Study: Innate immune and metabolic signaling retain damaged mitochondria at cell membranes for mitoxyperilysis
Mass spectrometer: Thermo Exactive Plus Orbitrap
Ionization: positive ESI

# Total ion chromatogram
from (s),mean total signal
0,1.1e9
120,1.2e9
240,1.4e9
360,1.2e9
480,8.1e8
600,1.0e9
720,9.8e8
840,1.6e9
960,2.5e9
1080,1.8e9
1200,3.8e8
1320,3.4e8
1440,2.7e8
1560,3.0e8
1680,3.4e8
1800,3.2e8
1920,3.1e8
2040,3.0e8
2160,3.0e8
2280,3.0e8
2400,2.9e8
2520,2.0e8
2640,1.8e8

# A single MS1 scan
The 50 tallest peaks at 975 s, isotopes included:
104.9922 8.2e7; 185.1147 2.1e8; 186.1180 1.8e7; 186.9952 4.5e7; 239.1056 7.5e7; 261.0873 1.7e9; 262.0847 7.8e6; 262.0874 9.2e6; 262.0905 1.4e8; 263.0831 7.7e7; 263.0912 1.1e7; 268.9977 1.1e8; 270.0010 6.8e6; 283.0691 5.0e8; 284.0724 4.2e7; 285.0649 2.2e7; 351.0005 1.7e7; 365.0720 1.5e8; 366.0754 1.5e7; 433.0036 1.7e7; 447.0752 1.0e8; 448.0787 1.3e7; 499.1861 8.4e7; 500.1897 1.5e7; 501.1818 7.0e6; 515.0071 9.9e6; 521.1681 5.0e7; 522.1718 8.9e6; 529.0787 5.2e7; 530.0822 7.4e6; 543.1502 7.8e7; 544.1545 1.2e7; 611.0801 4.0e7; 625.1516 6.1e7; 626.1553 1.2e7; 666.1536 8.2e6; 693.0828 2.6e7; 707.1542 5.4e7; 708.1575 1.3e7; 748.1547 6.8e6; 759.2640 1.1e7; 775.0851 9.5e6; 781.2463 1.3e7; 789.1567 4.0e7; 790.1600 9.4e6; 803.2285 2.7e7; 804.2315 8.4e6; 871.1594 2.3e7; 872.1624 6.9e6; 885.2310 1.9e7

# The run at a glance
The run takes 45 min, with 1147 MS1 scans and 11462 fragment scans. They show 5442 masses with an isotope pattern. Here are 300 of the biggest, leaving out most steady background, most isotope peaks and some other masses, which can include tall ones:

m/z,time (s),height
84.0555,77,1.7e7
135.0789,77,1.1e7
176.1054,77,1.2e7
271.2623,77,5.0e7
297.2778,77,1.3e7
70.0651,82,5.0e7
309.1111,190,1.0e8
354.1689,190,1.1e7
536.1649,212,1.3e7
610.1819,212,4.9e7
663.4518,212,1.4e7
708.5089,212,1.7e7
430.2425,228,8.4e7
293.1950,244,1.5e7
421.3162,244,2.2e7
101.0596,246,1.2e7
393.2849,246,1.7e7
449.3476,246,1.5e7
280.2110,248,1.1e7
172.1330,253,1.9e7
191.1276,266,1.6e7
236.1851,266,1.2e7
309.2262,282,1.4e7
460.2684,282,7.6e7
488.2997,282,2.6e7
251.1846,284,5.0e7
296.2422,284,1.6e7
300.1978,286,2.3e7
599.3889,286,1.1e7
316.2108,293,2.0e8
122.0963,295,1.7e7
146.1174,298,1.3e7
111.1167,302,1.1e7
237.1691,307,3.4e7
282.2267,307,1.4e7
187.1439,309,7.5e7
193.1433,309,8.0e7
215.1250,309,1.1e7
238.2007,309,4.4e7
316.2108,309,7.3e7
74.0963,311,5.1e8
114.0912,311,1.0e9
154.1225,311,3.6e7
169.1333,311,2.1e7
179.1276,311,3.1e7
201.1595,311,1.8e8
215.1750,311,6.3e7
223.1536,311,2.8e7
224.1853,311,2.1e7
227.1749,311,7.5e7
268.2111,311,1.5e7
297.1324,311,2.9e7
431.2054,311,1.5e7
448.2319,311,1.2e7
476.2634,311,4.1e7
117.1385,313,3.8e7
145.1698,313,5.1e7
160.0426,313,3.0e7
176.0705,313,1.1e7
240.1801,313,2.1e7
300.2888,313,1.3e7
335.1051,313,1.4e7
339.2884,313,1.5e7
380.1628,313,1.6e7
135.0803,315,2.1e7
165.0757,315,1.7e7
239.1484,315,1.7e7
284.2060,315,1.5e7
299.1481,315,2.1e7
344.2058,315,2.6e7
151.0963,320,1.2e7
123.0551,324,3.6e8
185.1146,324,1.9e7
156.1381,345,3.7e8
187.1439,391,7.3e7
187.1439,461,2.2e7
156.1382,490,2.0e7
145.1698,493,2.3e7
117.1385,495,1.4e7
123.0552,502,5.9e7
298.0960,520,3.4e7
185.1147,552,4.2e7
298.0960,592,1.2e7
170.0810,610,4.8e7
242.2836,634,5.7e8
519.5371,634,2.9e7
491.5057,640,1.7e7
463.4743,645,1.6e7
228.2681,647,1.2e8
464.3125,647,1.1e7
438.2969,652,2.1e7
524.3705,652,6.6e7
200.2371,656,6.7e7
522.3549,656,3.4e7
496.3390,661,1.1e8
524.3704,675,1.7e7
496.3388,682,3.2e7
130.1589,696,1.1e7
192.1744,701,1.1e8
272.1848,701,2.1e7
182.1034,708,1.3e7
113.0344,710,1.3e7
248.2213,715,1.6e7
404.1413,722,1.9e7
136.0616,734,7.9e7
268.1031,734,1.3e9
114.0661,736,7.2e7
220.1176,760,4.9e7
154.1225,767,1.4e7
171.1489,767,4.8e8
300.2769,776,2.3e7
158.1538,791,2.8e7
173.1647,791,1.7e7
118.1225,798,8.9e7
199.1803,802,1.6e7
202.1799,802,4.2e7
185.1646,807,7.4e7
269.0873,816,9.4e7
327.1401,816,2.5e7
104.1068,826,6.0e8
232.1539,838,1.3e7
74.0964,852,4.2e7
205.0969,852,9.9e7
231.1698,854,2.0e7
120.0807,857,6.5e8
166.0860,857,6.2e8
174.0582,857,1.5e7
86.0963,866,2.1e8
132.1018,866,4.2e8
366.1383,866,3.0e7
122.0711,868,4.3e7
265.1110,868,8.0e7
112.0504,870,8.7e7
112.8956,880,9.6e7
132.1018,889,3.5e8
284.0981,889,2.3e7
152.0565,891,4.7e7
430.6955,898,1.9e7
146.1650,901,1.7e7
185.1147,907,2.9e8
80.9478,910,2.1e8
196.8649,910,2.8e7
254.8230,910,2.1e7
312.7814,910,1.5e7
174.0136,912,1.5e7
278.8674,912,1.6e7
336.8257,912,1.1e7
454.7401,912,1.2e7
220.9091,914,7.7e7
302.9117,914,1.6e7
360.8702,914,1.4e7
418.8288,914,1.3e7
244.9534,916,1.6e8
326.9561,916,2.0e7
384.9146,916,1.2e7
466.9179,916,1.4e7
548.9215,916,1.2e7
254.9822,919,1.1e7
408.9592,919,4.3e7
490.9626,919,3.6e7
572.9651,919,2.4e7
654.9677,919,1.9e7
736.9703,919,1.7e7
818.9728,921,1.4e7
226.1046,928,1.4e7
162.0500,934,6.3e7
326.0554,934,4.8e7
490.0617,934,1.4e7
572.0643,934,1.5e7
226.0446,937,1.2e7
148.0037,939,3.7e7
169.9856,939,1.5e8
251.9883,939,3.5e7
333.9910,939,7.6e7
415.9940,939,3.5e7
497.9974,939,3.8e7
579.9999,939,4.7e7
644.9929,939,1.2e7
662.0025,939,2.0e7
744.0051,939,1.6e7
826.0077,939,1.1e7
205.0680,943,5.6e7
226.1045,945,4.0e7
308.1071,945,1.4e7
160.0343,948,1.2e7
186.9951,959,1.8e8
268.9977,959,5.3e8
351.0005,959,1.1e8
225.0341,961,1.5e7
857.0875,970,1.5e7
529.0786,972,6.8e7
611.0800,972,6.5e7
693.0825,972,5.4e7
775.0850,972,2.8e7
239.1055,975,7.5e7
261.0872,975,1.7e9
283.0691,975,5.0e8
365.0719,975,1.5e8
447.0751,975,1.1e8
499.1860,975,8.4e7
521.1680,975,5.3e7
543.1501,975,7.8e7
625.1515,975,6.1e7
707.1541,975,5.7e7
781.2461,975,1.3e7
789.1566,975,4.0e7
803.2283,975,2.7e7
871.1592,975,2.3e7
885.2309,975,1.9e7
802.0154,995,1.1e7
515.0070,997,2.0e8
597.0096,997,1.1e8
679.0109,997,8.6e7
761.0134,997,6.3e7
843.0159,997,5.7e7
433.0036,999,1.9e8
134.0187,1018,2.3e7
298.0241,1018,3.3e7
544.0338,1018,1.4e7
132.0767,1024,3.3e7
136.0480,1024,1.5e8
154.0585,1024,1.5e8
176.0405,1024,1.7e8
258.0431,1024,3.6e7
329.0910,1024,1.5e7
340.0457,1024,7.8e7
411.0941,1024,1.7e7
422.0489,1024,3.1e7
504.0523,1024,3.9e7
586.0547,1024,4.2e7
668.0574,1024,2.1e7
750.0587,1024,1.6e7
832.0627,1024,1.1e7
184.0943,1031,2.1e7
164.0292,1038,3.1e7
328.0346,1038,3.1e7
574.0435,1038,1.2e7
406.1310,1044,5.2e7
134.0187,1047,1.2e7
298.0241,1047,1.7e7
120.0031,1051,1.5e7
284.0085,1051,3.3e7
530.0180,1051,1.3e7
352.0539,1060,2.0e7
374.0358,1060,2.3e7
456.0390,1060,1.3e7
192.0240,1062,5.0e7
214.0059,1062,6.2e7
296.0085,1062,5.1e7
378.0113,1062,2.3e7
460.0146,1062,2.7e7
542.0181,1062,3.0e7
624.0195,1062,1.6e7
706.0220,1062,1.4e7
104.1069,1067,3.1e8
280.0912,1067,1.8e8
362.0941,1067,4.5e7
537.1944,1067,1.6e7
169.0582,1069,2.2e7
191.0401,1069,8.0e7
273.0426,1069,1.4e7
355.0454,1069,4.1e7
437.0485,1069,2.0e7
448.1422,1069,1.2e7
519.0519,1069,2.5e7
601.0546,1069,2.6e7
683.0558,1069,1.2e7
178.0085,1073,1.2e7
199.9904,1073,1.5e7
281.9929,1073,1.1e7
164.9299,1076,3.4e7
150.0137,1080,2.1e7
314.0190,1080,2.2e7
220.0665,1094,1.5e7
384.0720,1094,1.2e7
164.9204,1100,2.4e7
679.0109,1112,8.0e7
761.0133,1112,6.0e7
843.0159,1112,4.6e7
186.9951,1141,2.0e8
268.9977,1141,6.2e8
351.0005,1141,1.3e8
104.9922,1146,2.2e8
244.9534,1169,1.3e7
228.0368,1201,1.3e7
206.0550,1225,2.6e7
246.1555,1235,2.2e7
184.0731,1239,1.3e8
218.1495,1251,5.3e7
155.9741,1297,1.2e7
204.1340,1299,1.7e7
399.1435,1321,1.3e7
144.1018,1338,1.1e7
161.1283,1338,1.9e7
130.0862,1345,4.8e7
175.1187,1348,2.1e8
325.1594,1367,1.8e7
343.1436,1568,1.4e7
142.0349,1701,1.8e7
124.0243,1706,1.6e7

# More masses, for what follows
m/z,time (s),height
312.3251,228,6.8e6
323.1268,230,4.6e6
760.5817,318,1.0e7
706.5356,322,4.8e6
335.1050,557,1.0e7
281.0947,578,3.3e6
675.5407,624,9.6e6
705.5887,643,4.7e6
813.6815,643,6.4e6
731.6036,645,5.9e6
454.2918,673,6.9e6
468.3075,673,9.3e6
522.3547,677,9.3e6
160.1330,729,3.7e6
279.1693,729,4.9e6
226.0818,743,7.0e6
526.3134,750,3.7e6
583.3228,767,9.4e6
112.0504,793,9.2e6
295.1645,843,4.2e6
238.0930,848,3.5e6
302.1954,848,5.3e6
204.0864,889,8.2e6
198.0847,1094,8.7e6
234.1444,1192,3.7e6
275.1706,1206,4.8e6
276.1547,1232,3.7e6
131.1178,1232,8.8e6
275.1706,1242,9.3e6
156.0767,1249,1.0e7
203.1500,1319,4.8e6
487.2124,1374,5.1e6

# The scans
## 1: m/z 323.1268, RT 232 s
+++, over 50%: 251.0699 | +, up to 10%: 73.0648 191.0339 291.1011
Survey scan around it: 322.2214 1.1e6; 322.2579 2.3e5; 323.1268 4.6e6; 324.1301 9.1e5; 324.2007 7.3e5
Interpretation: Pyranocoumarin, C20H18O4, [M+H]+, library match (level 2). SMILES c1ccccc1C1CC(C)(OC)Oc2c1c(=O)oc1ccccc21.
Peak assignments:
  73.0648 C4H9O+
  191.0339 C10H7O4+
  251.0699 C16H11O3+ (loss of C4H8O)
  291.1011 C19H15O3+ (loss of CH4O)

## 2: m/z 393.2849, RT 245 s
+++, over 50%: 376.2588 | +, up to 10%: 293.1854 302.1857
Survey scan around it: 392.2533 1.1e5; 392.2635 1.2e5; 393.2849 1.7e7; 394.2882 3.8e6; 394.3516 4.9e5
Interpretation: [M+NH4]+ of C21H33N3O3; best candidate, uncertain: CC(C)(C)C(=O)Nc1cc(NC(=O)C(C)(C)C)cc(NC(=O)C(C)(C)C)c1. Confidence 0.65.
Candidates for C21H33N3O3 [M+NH4]+, with the chance of each:
  CC(C)(C)C(=O)Nc1cc(NC(=O)C(C)(C)C)cc(NC(=O)C(C)(C)C)c1 0.65
  N-[3,5-bis(2-methylbutanoylamino)phenyl]-2-methylbutanamide, CCC(C)C(=O)Nc1cc(NC(=O)C(C)CC)cc(NC(=O)C(C)CC)c1 0.05
  not listed 0.30
Peak assignments:
  376.2588 C21H34N3O3+ (loss of NH3)

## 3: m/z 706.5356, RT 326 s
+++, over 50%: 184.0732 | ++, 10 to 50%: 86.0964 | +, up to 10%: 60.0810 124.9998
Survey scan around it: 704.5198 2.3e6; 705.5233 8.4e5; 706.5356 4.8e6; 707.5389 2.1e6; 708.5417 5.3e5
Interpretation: phosphatidylcholine; PC 30:0; C38H76NO8P; [M+H]+.
Peak assignments:
  86.0964 C5H12N+
  124.9998 C2H6O4P+
  184.0732 C5H15NO4P+

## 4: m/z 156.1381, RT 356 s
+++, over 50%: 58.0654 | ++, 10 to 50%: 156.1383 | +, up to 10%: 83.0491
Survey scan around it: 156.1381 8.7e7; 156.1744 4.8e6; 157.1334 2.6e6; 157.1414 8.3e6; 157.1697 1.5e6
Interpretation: [M+H]+ of C9H17NO, probably Triacetonamine, CC1(C)CC(=O)CC(C)(C)N1. Confidence 0.86.
Candidates for C9H17NO [M+H]+, with the chance of each:
  Triacetonamine, CC1(C)CC(=O)CC(C)(C)N1 0.86
  not listed 0.14
Peak assignments:
  58.0654 C3H8N+ (loss of C6H10O)
  83.0491 C5H7O+ (loss of C4H11N)
  156.1383 precursor

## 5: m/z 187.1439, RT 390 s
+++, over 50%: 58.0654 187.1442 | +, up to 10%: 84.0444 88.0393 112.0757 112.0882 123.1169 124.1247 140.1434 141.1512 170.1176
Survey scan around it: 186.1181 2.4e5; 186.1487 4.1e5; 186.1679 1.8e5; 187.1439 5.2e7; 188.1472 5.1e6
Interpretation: [M+H]+ of C9H18N2O2; best candidate, uncertain: 2,2,6,6-tetramethyl-4-nitropiperidine, CC1(C)CC([N+](=O)[O-])CC(C)(C)N1. Confidence 0.62.
Candidates for C9H18N2O2 [M+H]+, with the chance of each:
  2,2,6,6-tetramethyl-4-nitropiperidine, CC1(C)CC([N+](=O)[O-])CC(C)(C)N1 0.62
  not listed 0.38
Peak assignments:
  58.0654 C3H8N+
  112.0757 C6H10NO+ (loss of C3H9NO)
  187.1442 precursor

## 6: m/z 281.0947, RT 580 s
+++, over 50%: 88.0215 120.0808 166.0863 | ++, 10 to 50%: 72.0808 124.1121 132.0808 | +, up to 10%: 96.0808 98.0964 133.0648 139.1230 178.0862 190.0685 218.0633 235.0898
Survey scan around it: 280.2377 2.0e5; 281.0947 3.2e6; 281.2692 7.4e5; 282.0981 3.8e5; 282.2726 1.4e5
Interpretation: Tentatively 3-phenyl-2-(1,3-thiazolidine-4-carbonylamino)propanoic acid, O=C(O)C(Cc1ccccc1)NC(=O)C1CSCN1 or a related isomer (C13H16N2O3S, [M+H]+). Confidence 0.56.
Peak assignments:
  72.0808 C4H10N+
  88.0215 C3H6NS+
  96.0808 C6H10N+
  120.0808 C8H10N+
  124.1121 C8H14N+
  132.0808 C9H10N+
  133.0648 C9H9O+
  166.0863 C9H12NO2+
  178.0862 C10H12NO2+
  190.0685 C11H12NS+ (loss of C2H5NO3)
  218.0633 C12H12NOS+ (loss of CH5NO2)
  235.0898 C12H15N2OS+ (loss of CH2O2)

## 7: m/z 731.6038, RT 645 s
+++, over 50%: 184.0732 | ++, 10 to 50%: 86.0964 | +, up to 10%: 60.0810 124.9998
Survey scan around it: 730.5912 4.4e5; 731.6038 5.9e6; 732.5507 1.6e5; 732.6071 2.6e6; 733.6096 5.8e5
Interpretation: Level 3: SM 36:1;O2 | C41H83N2O6P | [M+H]+.
Peak assignments:
  86.0964 C5H12N+
  124.9998 C2H6O4P+
  184.0732 C5H15NO4P+

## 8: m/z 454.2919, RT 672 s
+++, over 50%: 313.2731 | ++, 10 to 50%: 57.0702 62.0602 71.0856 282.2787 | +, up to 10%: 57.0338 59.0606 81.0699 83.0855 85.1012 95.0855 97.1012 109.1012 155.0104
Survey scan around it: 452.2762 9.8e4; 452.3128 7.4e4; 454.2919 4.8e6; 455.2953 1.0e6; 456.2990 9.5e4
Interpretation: Fragments are those of a lysophosphatidylethanolamine. Mass fits LPE 16:0, C21H44NO7P, as [M+H]+. Branching and the place of the chain on the backbone are not determined.
Peak assignments:
  57.0702 C4H9+
  62.0602 C2H8NO+
  71.0856 C5H11+
  81.0699 C6H9+
  83.0855 C6H11+
  85.1012 C6H13+
  95.0855 C7H11+
  109.1012 C8H13+
  155.0104 C3H8O5P+
  282.2787 C18H36NO+
  313.2731 C19H37O3+

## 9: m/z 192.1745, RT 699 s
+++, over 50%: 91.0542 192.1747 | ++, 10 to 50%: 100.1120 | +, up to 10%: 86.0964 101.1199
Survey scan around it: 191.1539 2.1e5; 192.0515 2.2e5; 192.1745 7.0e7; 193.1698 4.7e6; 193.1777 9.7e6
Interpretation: [M]+ of C13H22N, probably Benzyl-triethylammonium, CC[N+](CC)(CC)Cc1ccccc1. Confidence 0.74.
Candidates for C13H22N [M]+, with the chance of each:
  Benzyl-triethylammonium, CC[N+](CC)(CC)Cc1ccccc1 0.74
  not listed 0.26
Peak assignments:
  86.0964 C5H12N+
  91.0542 C7H7+ benzyl/tropylium
  100.1120 C6H14N+ (loss of C7H8)
  192.1747 precursor

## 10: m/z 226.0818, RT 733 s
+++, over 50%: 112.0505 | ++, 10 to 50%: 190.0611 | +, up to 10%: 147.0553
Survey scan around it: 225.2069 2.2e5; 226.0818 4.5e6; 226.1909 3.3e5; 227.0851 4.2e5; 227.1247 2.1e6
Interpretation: [M+H]+ of C9H11N3O4; best candidate, uncertain: Ancitabine, N=c1ccn2c(n1)OC1C(O)C(CO)OC12. Confidence 0.60.
Candidates for C9H11N3O4 [M+H]+, with the chance of each:
  Ancitabine, N=c1ccn2c(n1)OC1C(O)C(CO)OC12 0.60
  3'-deoxy-3',4'-didehydro-cytidine, Nc1ccn(C2OC(CO)=CC2O)c(=O)n1 0.08
  N=c1ccn2c(n1)OCC1C(O)C(O)OC12 0.08
  N=c1ccn2c(n1)OC1C(CO)C(O)OC12 0.07
  not listed 0.17
Peak assignments:
  112.0505 C4H6N3O+
  147.0553 C8H7N2O+ (loss of CH5NO3)
  190.0611 C9H8N3O2+ (loss of 2 H2O)

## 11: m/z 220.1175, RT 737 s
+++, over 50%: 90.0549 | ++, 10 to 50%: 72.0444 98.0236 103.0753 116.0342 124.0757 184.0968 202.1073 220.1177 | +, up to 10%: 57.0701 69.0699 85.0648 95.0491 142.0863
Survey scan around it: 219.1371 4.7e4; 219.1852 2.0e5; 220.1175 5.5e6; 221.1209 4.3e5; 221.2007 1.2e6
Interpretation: Level 2: pantothenic acid | C9H17NO5 | [M+H]+ | CC(C)(CO)C(O)C(=O)NCCC(=O)O.
Peak assignments:
  57.0701 C4H9+
  69.0699 C5H9+
  72.0444 C3H6NO+
  85.0648 C5H9O+
  90.0549 C3H8NO2+
  95.0491 C6H7O+
  98.0236 C4H4NO2+
  103.0753 C5H11O2+
  116.0342 C4H6NO3+
  124.0757 C7H10NO+
  142.0863 C7H12NO2+ (loss of C2H6O3)
  184.0968 C9H14NO3+ (loss of 2 H2O)
  202.1073 C9H16NO4+ (loss of H2O)
  220.1177 precursor

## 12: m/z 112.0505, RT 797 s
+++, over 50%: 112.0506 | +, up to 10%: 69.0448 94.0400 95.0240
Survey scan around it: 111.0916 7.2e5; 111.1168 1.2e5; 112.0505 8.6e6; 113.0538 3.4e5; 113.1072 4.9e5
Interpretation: [M+H]+ of C4H5N3O; best candidate, uncertain: Cytosine, N=c1ccnc(O)[nH]1. Confidence 0.60. Likely class: Diazines.
Candidates for C4H5N3O [M+H]+, with the chance of each:
  Cytosine, N=c1ccnc(O)[nH]1 0.60
  not listed 0.40
Peak assignments:
  69.0448 C3H5N2+ (loss of HNCO)
  94.0400 C4H4N3+ (loss of H2O)
  95.0240 C4H3N2O+ (loss of NH3)
  112.0506 precursor

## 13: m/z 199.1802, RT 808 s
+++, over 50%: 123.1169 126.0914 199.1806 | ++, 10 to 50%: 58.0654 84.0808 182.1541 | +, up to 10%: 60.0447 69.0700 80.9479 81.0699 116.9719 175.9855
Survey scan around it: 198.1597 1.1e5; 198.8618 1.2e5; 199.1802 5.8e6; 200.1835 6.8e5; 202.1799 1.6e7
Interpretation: [M+H]+ of C11H22N2O, probably N-(2,2,6,6-tetramethylpiperidin-4-yl)acetamide, CC(=O)NC1CC(C)(C)NC(C)(C)C1. Confidence 0.75. Likely class: Piperidines.
Candidates for C11H22N2O [M+H]+, with the chance of each:
  N-(2,2,6,6-tetramethylpiperidin-4-yl)acetamide, CC(=O)NC1CC(C)(C)NC(C)(C)C1 0.75
  not listed 0.25
Peak assignments:
  58.0654 C3H8N+
  84.0808 C5H10N+ tetrahydropyridinium (piperidine type)
  123.1169 C9H15+ (loss of C2H8N2O)
  126.0914 C7H12NO+ (loss of C4H11N)
  182.1541 C11H20NO+ (loss of NH3)
  199.1806 precursor

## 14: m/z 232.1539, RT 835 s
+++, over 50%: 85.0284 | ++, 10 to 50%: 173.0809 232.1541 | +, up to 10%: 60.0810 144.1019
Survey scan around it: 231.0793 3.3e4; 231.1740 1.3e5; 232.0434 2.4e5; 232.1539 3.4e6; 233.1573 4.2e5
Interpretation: [M]+ of CAR 4:0, C11H22NO4; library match, given at the level the spectrum supports.
Peak assignments:
  60.0810 C3H10N+
  85.0284 C4H5O2+
  144.1019 C7H14NO2+ (loss of C4H8O2)
  173.0809 C8H13O4+ (loss of C3H9N)
  232.1541 precursor

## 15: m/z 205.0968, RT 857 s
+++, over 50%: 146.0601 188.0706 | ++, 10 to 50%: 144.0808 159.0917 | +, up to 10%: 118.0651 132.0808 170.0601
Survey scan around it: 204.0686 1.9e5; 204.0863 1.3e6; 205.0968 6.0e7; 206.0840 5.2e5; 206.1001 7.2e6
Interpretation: Level 2: Tryptophan | C11H12N2O2 | [M+H]+ | NC(Cc1c[nH]c2ccccc12)C(=O)O The spectrum does not separate it from O=C(O)CNCc1c[nH]c2ccccc12.
Peak assignments:
  118.0651 C8H8N+ (loss of C3H5NO2)
  132.0808 C9H10N+ (loss of C2H3NO2)
  144.0808 C10H10N+ (loss of CH3NO2)
  146.0601 C9H8NO+ (loss of C2H5NO)
  159.0917 C10H11N2+ (loss of CH2O2)
  170.0601 C11H8NO+ (loss of H2O + NH3)
  188.0706 C11H10NO2+ (loss of NH3)

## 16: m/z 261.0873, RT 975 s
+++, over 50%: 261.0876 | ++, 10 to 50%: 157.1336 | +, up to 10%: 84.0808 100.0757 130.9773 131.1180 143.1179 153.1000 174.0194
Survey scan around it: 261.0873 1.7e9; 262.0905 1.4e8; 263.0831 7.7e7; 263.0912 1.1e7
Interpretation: 4-(2-Hydroxyethyl)-1-piperazineethanesulfonic acid, O=S(=O)(O)CCN1CCN(CCO)CC1; C8H18N2O4S, [M+Na]+. No standard was run. Confidence 0.96. Likely class: Diazinanes.
Candidates for C8H18N2O4S [M+Na]+, with the chance of each:
  4-(2-Hydroxyethyl)-1-piperazineethanesulfonic acid, O=S(=O)(O)CCN1CCN(CCO)CC1 0.96
  not listed 0.04
Peak assignments:
  84.0808 C5H10N+
  100.0757 C5H10NO+
  130.9773 C2H4NaO3S+
  131.1180 C6H15N2O+
  143.1179 C7H15N2O+
  153.1000 C6H14N2NaO+
  157.1336 C8H17N2O+
  174.0194 C4H9NNaO3S+ (loss of C4H9NO)
  261.0876 precursor

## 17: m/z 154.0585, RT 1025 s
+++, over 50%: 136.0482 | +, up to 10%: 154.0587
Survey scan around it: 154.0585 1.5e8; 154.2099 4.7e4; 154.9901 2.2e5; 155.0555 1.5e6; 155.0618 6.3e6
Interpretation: [M+Na]+ of C4H9N3O2, probably Creatine, CN(CC(=O)O)C(=N)N. Confidence 0.74.
Candidates for C4H9N3O2 [M+Na]+, with the chance of each:
  Creatine, CN(CC(=O)O)C(=N)N 0.74
  not listed 0.26
Peak assignments:
  136.0482 C4H7N3NaO+ (loss of H2O)
  154.0587 precursor

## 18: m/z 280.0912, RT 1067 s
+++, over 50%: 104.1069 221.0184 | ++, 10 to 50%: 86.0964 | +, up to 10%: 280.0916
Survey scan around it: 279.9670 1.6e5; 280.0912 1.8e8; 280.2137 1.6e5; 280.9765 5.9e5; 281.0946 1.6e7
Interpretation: Glycero-3-phosphocholine, C[N+](C)(C)CCOP(=O)([O-])OCC(O)CO; C8H20NO6P, [M+Na]+. No standard was run. Confidence 0.98.
Candidates for C8H20NO6P [M+Na]+, with the chance of each:
  Glycero-3-phosphocholine, C[N+](C)(C)CCOP(=O)([O-])OCC(O)CO 0.98
  not listed 0.02
Peak assignments:
  86.0964 C5H12N+
  104.1069 C5H14NO+ choline
  221.0184 C5H11NaO6P+ (loss of C3H9N)
  280.0916 precursor

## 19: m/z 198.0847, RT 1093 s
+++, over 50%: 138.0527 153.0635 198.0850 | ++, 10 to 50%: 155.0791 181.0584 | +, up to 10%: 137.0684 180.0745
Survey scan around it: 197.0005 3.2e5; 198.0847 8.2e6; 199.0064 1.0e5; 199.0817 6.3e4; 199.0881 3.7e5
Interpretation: [M+Na]+ of Citrulline (C6H13N3O3); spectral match. NC(=O)NCCCC(N)C(=O)O.
Peak assignments:
  137.0684 C5H10N2NaO+ (loss of CH3NO2)
  138.0527 C5H9NNaO2+ (loss of CH4N2O)
  153.0635 C5H10N2NaO2+ (loss of CH3NO)
  155.0791 C5H12N2NaO2+ (loss of HNCO)
  180.0745 C6H11N3NaO2+ (loss of H2O)
  181.0584 C6H10N2NaO3+ (loss of NH3)
  198.0850 precursor

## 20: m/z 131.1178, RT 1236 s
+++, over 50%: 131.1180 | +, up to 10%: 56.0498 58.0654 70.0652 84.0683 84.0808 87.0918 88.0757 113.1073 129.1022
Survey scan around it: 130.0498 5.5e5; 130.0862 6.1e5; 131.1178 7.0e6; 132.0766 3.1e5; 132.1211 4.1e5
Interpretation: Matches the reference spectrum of 1-Piperazineethanol. Formula C6H14N2O, ion [M+H]+, structure OCCN1CCNCC1.
Peak assignments:
  56.0498 C3H6N+ (loss of C3H9NO)
  58.0654 C3H8N+ (loss of C3H7NO)
  70.0652 C4H8N+ (loss of C2H7NO)
  84.0808 C5H10N+ (loss of CH5NO)
  88.0757 C4H10NO+ (loss of C2H5N)
  113.1073 C6H13N2+ (loss of H2O)
  131.1180 precursor

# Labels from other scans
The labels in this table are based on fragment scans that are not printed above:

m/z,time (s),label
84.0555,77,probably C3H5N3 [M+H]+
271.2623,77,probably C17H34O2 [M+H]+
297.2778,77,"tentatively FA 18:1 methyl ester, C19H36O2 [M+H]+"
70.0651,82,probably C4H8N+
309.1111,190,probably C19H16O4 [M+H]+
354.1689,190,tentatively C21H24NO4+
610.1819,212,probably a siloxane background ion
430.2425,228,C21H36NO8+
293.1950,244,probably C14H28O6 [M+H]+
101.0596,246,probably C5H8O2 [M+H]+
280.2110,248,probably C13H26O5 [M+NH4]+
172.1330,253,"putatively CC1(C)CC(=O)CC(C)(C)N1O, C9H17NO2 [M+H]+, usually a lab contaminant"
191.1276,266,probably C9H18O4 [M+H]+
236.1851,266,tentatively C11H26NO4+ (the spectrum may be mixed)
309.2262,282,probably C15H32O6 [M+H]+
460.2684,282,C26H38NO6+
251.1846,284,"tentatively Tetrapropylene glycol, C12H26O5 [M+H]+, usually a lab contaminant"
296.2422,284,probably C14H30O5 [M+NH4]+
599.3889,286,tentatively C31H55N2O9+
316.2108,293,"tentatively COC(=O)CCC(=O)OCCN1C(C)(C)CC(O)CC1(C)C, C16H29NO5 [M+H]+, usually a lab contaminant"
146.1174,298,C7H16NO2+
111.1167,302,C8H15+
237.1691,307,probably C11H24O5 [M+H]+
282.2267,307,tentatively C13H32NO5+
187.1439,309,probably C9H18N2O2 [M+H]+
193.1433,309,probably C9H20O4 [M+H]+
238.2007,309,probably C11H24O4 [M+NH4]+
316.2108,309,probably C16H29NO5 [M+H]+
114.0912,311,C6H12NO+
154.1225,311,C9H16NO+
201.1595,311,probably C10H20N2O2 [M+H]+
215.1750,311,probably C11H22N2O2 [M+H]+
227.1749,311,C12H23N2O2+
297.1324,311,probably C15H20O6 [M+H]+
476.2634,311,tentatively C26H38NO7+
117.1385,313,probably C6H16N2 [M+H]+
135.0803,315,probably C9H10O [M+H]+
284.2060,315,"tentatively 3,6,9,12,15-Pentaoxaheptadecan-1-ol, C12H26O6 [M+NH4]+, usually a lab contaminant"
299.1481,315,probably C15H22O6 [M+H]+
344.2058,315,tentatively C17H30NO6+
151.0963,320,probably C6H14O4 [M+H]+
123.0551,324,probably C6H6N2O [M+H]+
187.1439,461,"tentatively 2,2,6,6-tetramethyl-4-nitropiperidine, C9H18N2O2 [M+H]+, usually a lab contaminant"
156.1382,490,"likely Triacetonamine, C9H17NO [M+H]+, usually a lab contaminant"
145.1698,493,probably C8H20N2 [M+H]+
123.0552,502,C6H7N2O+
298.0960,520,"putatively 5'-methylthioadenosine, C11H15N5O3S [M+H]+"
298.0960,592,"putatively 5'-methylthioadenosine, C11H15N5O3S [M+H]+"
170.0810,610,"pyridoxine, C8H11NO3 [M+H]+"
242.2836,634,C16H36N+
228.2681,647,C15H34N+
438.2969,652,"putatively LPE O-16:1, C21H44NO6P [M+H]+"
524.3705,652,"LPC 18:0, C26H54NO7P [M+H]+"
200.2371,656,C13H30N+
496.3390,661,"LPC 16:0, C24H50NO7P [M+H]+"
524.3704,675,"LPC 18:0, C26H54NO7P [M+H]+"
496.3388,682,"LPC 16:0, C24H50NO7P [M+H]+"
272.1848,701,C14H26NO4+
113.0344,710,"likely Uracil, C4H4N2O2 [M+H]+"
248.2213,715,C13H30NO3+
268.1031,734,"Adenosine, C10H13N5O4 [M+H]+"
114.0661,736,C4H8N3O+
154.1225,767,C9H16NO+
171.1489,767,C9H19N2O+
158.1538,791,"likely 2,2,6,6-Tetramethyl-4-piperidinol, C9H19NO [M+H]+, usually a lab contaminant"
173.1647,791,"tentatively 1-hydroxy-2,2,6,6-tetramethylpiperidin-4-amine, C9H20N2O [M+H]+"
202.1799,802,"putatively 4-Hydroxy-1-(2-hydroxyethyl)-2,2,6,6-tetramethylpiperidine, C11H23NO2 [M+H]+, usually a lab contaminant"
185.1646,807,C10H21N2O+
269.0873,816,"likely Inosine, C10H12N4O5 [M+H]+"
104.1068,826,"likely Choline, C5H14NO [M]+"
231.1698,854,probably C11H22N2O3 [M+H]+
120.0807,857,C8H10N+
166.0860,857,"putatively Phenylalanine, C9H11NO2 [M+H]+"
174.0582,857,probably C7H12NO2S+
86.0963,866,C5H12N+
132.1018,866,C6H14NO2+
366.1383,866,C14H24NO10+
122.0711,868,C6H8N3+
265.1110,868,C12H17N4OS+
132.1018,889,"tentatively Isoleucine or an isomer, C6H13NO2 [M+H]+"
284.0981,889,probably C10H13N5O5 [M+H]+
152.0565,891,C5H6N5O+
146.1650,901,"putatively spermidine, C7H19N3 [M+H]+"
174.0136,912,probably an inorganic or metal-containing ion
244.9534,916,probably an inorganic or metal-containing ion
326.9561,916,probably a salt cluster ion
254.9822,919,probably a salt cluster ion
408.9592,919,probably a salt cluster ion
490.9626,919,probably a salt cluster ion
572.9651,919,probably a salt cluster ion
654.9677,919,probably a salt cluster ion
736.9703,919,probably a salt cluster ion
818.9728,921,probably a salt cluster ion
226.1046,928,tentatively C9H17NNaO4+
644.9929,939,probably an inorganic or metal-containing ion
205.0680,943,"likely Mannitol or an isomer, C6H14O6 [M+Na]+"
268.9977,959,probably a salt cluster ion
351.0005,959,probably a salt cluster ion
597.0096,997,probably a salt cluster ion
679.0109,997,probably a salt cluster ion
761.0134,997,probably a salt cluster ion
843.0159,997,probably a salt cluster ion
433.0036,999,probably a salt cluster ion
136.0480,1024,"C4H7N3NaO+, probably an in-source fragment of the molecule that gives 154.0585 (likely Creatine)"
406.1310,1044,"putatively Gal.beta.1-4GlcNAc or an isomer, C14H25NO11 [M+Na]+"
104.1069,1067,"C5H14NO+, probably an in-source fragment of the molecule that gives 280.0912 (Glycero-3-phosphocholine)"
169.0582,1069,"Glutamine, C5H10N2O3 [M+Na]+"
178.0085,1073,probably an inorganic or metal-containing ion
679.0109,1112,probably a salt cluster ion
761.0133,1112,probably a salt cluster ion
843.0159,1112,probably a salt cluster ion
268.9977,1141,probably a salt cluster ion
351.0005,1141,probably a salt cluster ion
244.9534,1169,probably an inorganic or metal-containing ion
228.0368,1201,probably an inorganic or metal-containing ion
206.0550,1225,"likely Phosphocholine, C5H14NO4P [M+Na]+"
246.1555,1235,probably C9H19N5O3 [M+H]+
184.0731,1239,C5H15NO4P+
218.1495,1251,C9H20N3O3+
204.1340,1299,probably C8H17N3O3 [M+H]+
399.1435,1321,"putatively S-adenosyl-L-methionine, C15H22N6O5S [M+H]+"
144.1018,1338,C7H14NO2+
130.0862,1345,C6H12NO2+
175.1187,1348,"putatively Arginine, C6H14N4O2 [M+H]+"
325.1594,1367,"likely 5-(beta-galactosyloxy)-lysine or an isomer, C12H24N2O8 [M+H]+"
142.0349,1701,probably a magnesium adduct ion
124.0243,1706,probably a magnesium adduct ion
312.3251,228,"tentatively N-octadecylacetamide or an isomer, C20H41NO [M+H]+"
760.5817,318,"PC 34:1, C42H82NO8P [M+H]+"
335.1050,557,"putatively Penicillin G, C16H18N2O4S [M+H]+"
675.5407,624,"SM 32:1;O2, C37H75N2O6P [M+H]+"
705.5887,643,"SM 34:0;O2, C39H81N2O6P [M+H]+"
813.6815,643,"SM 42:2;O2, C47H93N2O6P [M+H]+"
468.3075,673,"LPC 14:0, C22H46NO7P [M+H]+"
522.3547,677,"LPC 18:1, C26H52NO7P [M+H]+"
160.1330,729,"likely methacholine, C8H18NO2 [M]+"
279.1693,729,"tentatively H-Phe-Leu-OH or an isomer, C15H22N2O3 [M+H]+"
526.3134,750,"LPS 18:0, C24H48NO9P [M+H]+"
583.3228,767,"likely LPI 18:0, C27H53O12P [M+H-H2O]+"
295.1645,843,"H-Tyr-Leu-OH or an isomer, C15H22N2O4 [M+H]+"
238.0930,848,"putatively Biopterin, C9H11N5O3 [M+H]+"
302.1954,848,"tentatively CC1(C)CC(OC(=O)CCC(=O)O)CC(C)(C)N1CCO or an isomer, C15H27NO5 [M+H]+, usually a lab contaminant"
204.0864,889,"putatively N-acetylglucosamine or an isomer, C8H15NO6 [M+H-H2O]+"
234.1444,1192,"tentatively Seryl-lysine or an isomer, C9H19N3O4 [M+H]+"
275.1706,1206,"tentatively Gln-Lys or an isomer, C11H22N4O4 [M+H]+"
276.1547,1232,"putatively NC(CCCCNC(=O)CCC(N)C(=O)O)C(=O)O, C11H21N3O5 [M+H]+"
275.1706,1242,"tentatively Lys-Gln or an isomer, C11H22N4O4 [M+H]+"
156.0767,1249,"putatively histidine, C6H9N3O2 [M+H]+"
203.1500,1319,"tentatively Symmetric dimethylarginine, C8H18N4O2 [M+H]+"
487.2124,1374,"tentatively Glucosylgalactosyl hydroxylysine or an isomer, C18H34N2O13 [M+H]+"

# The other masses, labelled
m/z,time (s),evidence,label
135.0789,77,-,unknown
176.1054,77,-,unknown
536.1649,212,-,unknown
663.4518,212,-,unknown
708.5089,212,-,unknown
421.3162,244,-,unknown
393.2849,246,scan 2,"tentatively CC(C)(C)C(=O)Nc1cc(NC(=O)C(C)(C)C)cc(NC(=O)C(C)(C)C)c1, C21H33N3O3 [M+NH4]+, usually a lab contaminant"
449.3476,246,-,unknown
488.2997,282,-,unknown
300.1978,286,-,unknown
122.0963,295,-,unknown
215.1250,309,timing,probably [M+Na]+ of the molecule that gives 193.1433 (C9H20O4)
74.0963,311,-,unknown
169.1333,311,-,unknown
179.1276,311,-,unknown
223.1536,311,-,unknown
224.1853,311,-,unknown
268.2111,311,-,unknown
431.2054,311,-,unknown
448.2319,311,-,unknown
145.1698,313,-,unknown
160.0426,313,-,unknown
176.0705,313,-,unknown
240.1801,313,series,"likely a PEG-type polymer or detergent, in a series 44.026 Da apart in neutral mass"
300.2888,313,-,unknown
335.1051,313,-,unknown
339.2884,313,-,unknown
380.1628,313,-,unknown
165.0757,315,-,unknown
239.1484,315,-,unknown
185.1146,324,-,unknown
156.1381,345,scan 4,"likely Triacetonamine, C9H17NO [M+H]+, usually a lab contaminant"
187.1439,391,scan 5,"tentatively 2,2,6,6-tetramethyl-4-nitropiperidine, C9H18N2O2 [M+H]+, usually a lab contaminant"
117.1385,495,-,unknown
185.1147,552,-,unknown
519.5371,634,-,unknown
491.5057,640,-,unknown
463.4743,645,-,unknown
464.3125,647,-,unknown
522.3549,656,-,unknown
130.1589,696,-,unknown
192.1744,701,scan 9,"likely Benzyl-triethylammonium, C13H22N [M]+, usually a lab contaminant"
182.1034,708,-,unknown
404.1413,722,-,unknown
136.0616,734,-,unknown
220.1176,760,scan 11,"putatively pantothenic acid, C9H17NO5 [M+H]+"
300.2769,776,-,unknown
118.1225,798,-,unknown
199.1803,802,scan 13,"likely N-(2,2,6,6-tetramethylpiperidin-4-yl)acetamide, C11H22N2O [M+H]+, usually a lab contaminant"
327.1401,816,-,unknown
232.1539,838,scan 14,"putatively CAR 4:0, C11H22NO4 [M]+"
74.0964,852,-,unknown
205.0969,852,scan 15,"putatively Tryptophan or an isomer, C11H12N2O2 [M+H]+"
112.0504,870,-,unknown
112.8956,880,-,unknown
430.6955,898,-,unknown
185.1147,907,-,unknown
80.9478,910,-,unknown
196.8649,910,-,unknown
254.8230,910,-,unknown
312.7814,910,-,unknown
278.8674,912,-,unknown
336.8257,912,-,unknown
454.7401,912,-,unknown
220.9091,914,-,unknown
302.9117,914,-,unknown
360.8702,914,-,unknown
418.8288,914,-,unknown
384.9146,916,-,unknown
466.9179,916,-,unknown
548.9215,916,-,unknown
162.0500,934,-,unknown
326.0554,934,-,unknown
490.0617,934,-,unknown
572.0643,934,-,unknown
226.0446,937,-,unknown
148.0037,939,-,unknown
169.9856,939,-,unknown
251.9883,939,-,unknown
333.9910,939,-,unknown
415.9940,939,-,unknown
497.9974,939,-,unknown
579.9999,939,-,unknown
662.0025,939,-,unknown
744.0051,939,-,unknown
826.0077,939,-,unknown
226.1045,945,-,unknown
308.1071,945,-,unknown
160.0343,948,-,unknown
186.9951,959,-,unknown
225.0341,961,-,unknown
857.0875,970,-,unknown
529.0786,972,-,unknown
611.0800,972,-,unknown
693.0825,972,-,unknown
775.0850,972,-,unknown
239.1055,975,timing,"probably [M+H]+ of the molecule that gives 261.0872 (C8H18N2O4S), usually a lab contaminant"
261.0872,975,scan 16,"4-(2-Hydroxyethyl)-1-piperazineethanesulfonic acid, C8H18N2O4S [M+Na]+, usually a lab contaminant"
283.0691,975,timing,"probably [M+2Na-H]+ of the molecule that gives 261.0872 (C8H18N2O4S), usually a lab contaminant"
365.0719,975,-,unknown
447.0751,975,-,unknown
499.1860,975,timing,"probably [2M+Na]+ of the molecule that gives 261.0872 (C8H18N2O4S), usually a lab contaminant"
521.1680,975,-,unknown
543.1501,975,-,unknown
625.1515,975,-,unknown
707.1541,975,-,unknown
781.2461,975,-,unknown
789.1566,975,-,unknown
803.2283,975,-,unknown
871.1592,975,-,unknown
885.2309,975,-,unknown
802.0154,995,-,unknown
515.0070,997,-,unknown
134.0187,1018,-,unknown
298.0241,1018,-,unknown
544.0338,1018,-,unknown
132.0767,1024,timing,probably [M+H]+ of the molecule that gives 154.0585 (likely Creatine)
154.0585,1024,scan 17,"likely Creatine, C4H9N3O2 [M+Na]+"
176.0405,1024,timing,probably [M+2Na-H]+ of the molecule that gives 154.0585 (likely Creatine)
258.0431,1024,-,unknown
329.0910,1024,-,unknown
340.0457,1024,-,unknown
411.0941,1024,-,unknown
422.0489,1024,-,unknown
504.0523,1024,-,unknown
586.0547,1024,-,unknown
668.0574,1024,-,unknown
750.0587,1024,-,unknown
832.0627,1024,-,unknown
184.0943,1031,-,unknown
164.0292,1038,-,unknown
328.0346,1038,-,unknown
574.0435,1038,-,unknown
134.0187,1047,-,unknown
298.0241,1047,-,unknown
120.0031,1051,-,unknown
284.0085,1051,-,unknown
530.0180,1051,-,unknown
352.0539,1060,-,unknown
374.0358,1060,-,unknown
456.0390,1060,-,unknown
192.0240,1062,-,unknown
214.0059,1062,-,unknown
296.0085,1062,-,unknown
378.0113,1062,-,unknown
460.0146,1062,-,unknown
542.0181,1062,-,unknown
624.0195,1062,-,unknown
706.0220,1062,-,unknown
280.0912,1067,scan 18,"Glycero-3-phosphocholine, C8H20NO6P [M+Na]+"
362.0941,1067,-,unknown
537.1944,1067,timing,probably [2M+Na]+ of the molecule that gives 280.0912 (Glycero-3-phosphocholine)
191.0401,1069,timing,probably [M+2Na-H]+ of the molecule that gives 169.0582 (Glutamine)
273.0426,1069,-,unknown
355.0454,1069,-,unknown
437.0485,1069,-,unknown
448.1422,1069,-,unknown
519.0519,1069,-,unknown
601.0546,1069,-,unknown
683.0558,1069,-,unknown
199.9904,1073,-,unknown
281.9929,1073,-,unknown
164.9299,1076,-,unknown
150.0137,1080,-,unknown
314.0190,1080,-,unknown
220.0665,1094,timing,probably [M+2Na-H]+ of the molecule that gives 198.0847 (putatively Citrulline)
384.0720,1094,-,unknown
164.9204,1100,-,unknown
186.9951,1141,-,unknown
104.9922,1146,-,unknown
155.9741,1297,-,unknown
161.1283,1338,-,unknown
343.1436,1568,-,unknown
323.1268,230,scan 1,"putatively Pyranocoumarin, C20H18O4 [M+H]+"
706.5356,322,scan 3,"PC 30:0, C38H76NO8P [M+H]+"
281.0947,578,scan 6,"tentatively 3-phenyl-2-(1,3-thiazolidine-4-carbonylamino)propanoic acid or an isomer, C13H16N2O3S [M+H]+"
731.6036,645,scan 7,"SM 36:1;O2, C41H83N2O6P [M+H]+"
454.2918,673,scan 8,"LPE 16:0, C21H44NO7P [M+H]+"
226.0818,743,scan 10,"tentatively Ancitabine, C9H11N3O4 [M+H]+"
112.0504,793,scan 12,"tentatively Cytosine, C4H5N3O [M+H]+"
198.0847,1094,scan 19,"putatively Citrulline, C6H13N3O3 [M+Na]+"
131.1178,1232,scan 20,"putatively 1-Piperazineethanol, C6H14N2O [M+H]+, usually a lab contaminant"

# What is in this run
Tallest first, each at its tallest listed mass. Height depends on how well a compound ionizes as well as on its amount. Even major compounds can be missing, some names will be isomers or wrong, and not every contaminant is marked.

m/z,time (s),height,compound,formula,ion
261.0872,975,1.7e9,"4-(2-Hydroxyethyl)-1-piperazineethanesulfonic acid, usually a lab contaminant",C8H18N2O4S,[M+Na]+
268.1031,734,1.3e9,Adenosine,C10H13N5O4,[M+H]+
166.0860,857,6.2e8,putatively Phenylalanine,C9H11NO2,[M+H]+
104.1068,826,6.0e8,likely Choline,C5H14NO,[M]+
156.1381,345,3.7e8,"likely Triacetonamine, usually a lab contaminant",C9H17NO,[M+H]+
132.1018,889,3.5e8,tentatively Isoleucine or an isomer,C6H13NO2,[M+H]+
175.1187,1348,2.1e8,putatively Arginine,C6H14N4O2,[M+H]+
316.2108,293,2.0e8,"tentatively COC(=O)CCC(=O)OCCN1C(C)(C)CC(O)CC1(C)C, usually a lab contaminant",C16H29NO5,[M+H]+
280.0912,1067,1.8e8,Glycero-3-phosphocholine,C8H20NO6P,[M+Na]+
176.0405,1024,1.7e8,likely Creatine,C4H9N3O2,probably [M+2Na-H]+
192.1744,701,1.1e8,"likely Benzyl-triethylammonium, usually a lab contaminant",C13H22N,[M]+
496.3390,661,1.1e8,LPC 16:0,C24H50NO7P,[M+H]+
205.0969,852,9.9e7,putatively Tryptophan or an isomer,C11H12N2O2,[M+H]+
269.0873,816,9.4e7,likely Inosine,C10H12N4O5,[M+H]+
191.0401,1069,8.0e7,Glutamine,C5H10N2O3,probably [M+2Na-H]+
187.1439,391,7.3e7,"tentatively 2,2,6,6-tetramethyl-4-nitropiperidine, usually a lab contaminant",C9H18N2O2,[M+H]+
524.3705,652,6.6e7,LPC 18:0,C26H54NO7P,[M+H]+
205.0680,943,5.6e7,likely Mannitol or an isomer,C6H14O6,[M+Na]+
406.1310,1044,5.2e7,putatively Gal.beta.1-4GlcNAc or an isomer,C14H25NO11,[M+Na]+
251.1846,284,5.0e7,"tentatively Tetrapropylene glycol, usually a lab contaminant",C12H26O5,[M+H]+
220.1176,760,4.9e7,putatively pantothenic acid,C9H17NO5,[M+H]+
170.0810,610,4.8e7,pyridoxine,C8H11NO3,[M+H]+
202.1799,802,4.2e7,"putatively 4-Hydroxy-1-(2-hydroxyethyl)-2,2,6,6-tetramethylpiperidine, usually a lab contaminant",C11H23NO2,[M+H]+
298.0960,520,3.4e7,putatively 5'-methylthioadenosine,C11H15N5O3S,[M+H]+
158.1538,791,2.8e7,"likely 2,2,6,6-Tetramethyl-4-piperidinol, usually a lab contaminant",C9H19NO,[M+H]+
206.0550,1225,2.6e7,likely Phosphocholine,C5H14NO4P,[M+Na]+
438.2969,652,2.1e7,putatively LPE O-16:1,C21H44NO6P,[M+H]+
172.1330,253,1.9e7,"putatively CC1(C)CC(=O)CC(C)(C)N1O, usually a lab contaminant",C9H17NO2,[M+H]+
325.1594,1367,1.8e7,likely 5-(beta-galactosyloxy)-lysine or an isomer,C12H24N2O8,[M+H]+
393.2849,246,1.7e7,"tentatively CC(C)(C)C(=O)Nc1cc(NC(=O)C(C)(C)C)cc(NC(=O)C(C)(C)C)c1, usually a lab contaminant",C21H33N3O3,[M+NH4]+
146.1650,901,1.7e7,putatively spermidine,C7H19N3,[M+H]+
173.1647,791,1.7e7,"tentatively 1-hydroxy-2,2,6,6-tetramethylpiperidin-4-amine",C9H20N2O,[M+H]+
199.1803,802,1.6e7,"likely N-(2,2,6,6-tetramethylpiperidin-4-yl)acetamide, usually a lab contaminant",C11H22N2O,[M+H]+
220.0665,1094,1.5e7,putatively Citrulline,C6H13N3O3,probably [M+2Na-H]+
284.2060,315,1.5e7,"tentatively 3,6,9,12,15-Pentaoxaheptadecan-1-ol, usually a lab contaminant",C12H26O6,[M+NH4]+
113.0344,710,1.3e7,likely Uracil,C4H4N2O2,[M+H]+
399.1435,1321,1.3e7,putatively S-adenosyl-L-methionine,C15H22N6O5S,[M+H]+
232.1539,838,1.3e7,putatively CAR 4:0,C11H22NO4,[M]+
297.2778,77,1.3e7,tentatively FA 18:1 methyl ester,C19H36O2,[M+H]+
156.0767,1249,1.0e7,putatively histidine,C6H9N3O2,[M+H]+
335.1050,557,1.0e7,putatively Penicillin G,C16H18N2O4S,[M+H]+
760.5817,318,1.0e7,PC 34:1,C42H82NO8P,[M+H]+
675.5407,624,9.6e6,SM 32:1;O2,C37H75N2O6P,[M+H]+
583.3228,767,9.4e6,likely LPI 18:0,C27H53O12P,[M+H-H2O]+
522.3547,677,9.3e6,LPC 18:1,C26H52NO7P,[M+H]+
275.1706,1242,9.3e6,tentatively Lys-Gln or an isomer,C11H22N4O4,[M+H]+
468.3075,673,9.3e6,LPC 14:0,C22H46NO7P,[M+H]+
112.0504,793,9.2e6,tentatively Cytosine,C4H5N3O,[M+H]+
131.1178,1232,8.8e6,"putatively 1-Piperazineethanol, usually a lab contaminant",C6H14N2O,[M+H]+
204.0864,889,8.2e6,putatively N-acetylglucosamine or an isomer,C8H15NO6,[M+H-H2O]+
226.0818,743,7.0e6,tentatively Ancitabine,C9H11N3O4,[M+H]+
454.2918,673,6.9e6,LPE 16:0,C21H44NO7P,[M+H]+
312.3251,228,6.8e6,tentatively N-octadecylacetamide or an isomer,C20H41NO,[M+H]+
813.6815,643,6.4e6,SM 42:2;O2,C47H93N2O6P,[M+H]+
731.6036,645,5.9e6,SM 36:1;O2,C41H83N2O6P,[M+H]+
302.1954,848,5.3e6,"tentatively CC1(C)CC(OC(=O)CCC(=O)O)CC(C)(C)N1CCO or an isomer, usually a lab contaminant",C15H27NO5,[M+H]+
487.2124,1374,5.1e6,tentatively Glucosylgalactosyl hydroxylysine or an isomer,C18H34N2O13,[M+H]+
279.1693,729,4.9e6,tentatively H-Phe-Leu-OH or an isomer,C15H22N2O3,[M+H]+
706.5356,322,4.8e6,PC 30:0,C38H76NO8P,[M+H]+
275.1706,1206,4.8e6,tentatively Gln-Lys or an isomer,C11H22N4O4,[M+H]+
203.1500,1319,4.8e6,tentatively Symmetric dimethylarginine,C8H18N4O2,[M+H]+
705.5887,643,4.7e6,SM 34:0;O2,C39H81N2O6P,[M+H]+
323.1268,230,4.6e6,putatively Pyranocoumarin,C20H18O4,[M+H]+
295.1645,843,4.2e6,H-Tyr-Leu-OH or an isomer,C15H22N2O4,[M+H]+
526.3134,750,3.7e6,LPS 18:0,C24H48NO9P,[M+H]+
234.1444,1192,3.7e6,tentatively Seryl-lysine or an isomer,C9H19N3O4,[M+H]+
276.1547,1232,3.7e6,putatively NC(CCCCNC(=O)CCC(N)C(=O)O)C(=O)O,C11H21N3O5,[M+H]+
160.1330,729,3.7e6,likely methacholine,C8H18NO2,[M]+
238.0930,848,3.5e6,putatively Biopterin,C9H11N5O3,[M+H]+
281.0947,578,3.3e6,"tentatively 3-phenyl-2-(1,3-thiazolidine-4-carbonylamino)propanoic acid or an isomer",C13H16N2O3S,[M+H]+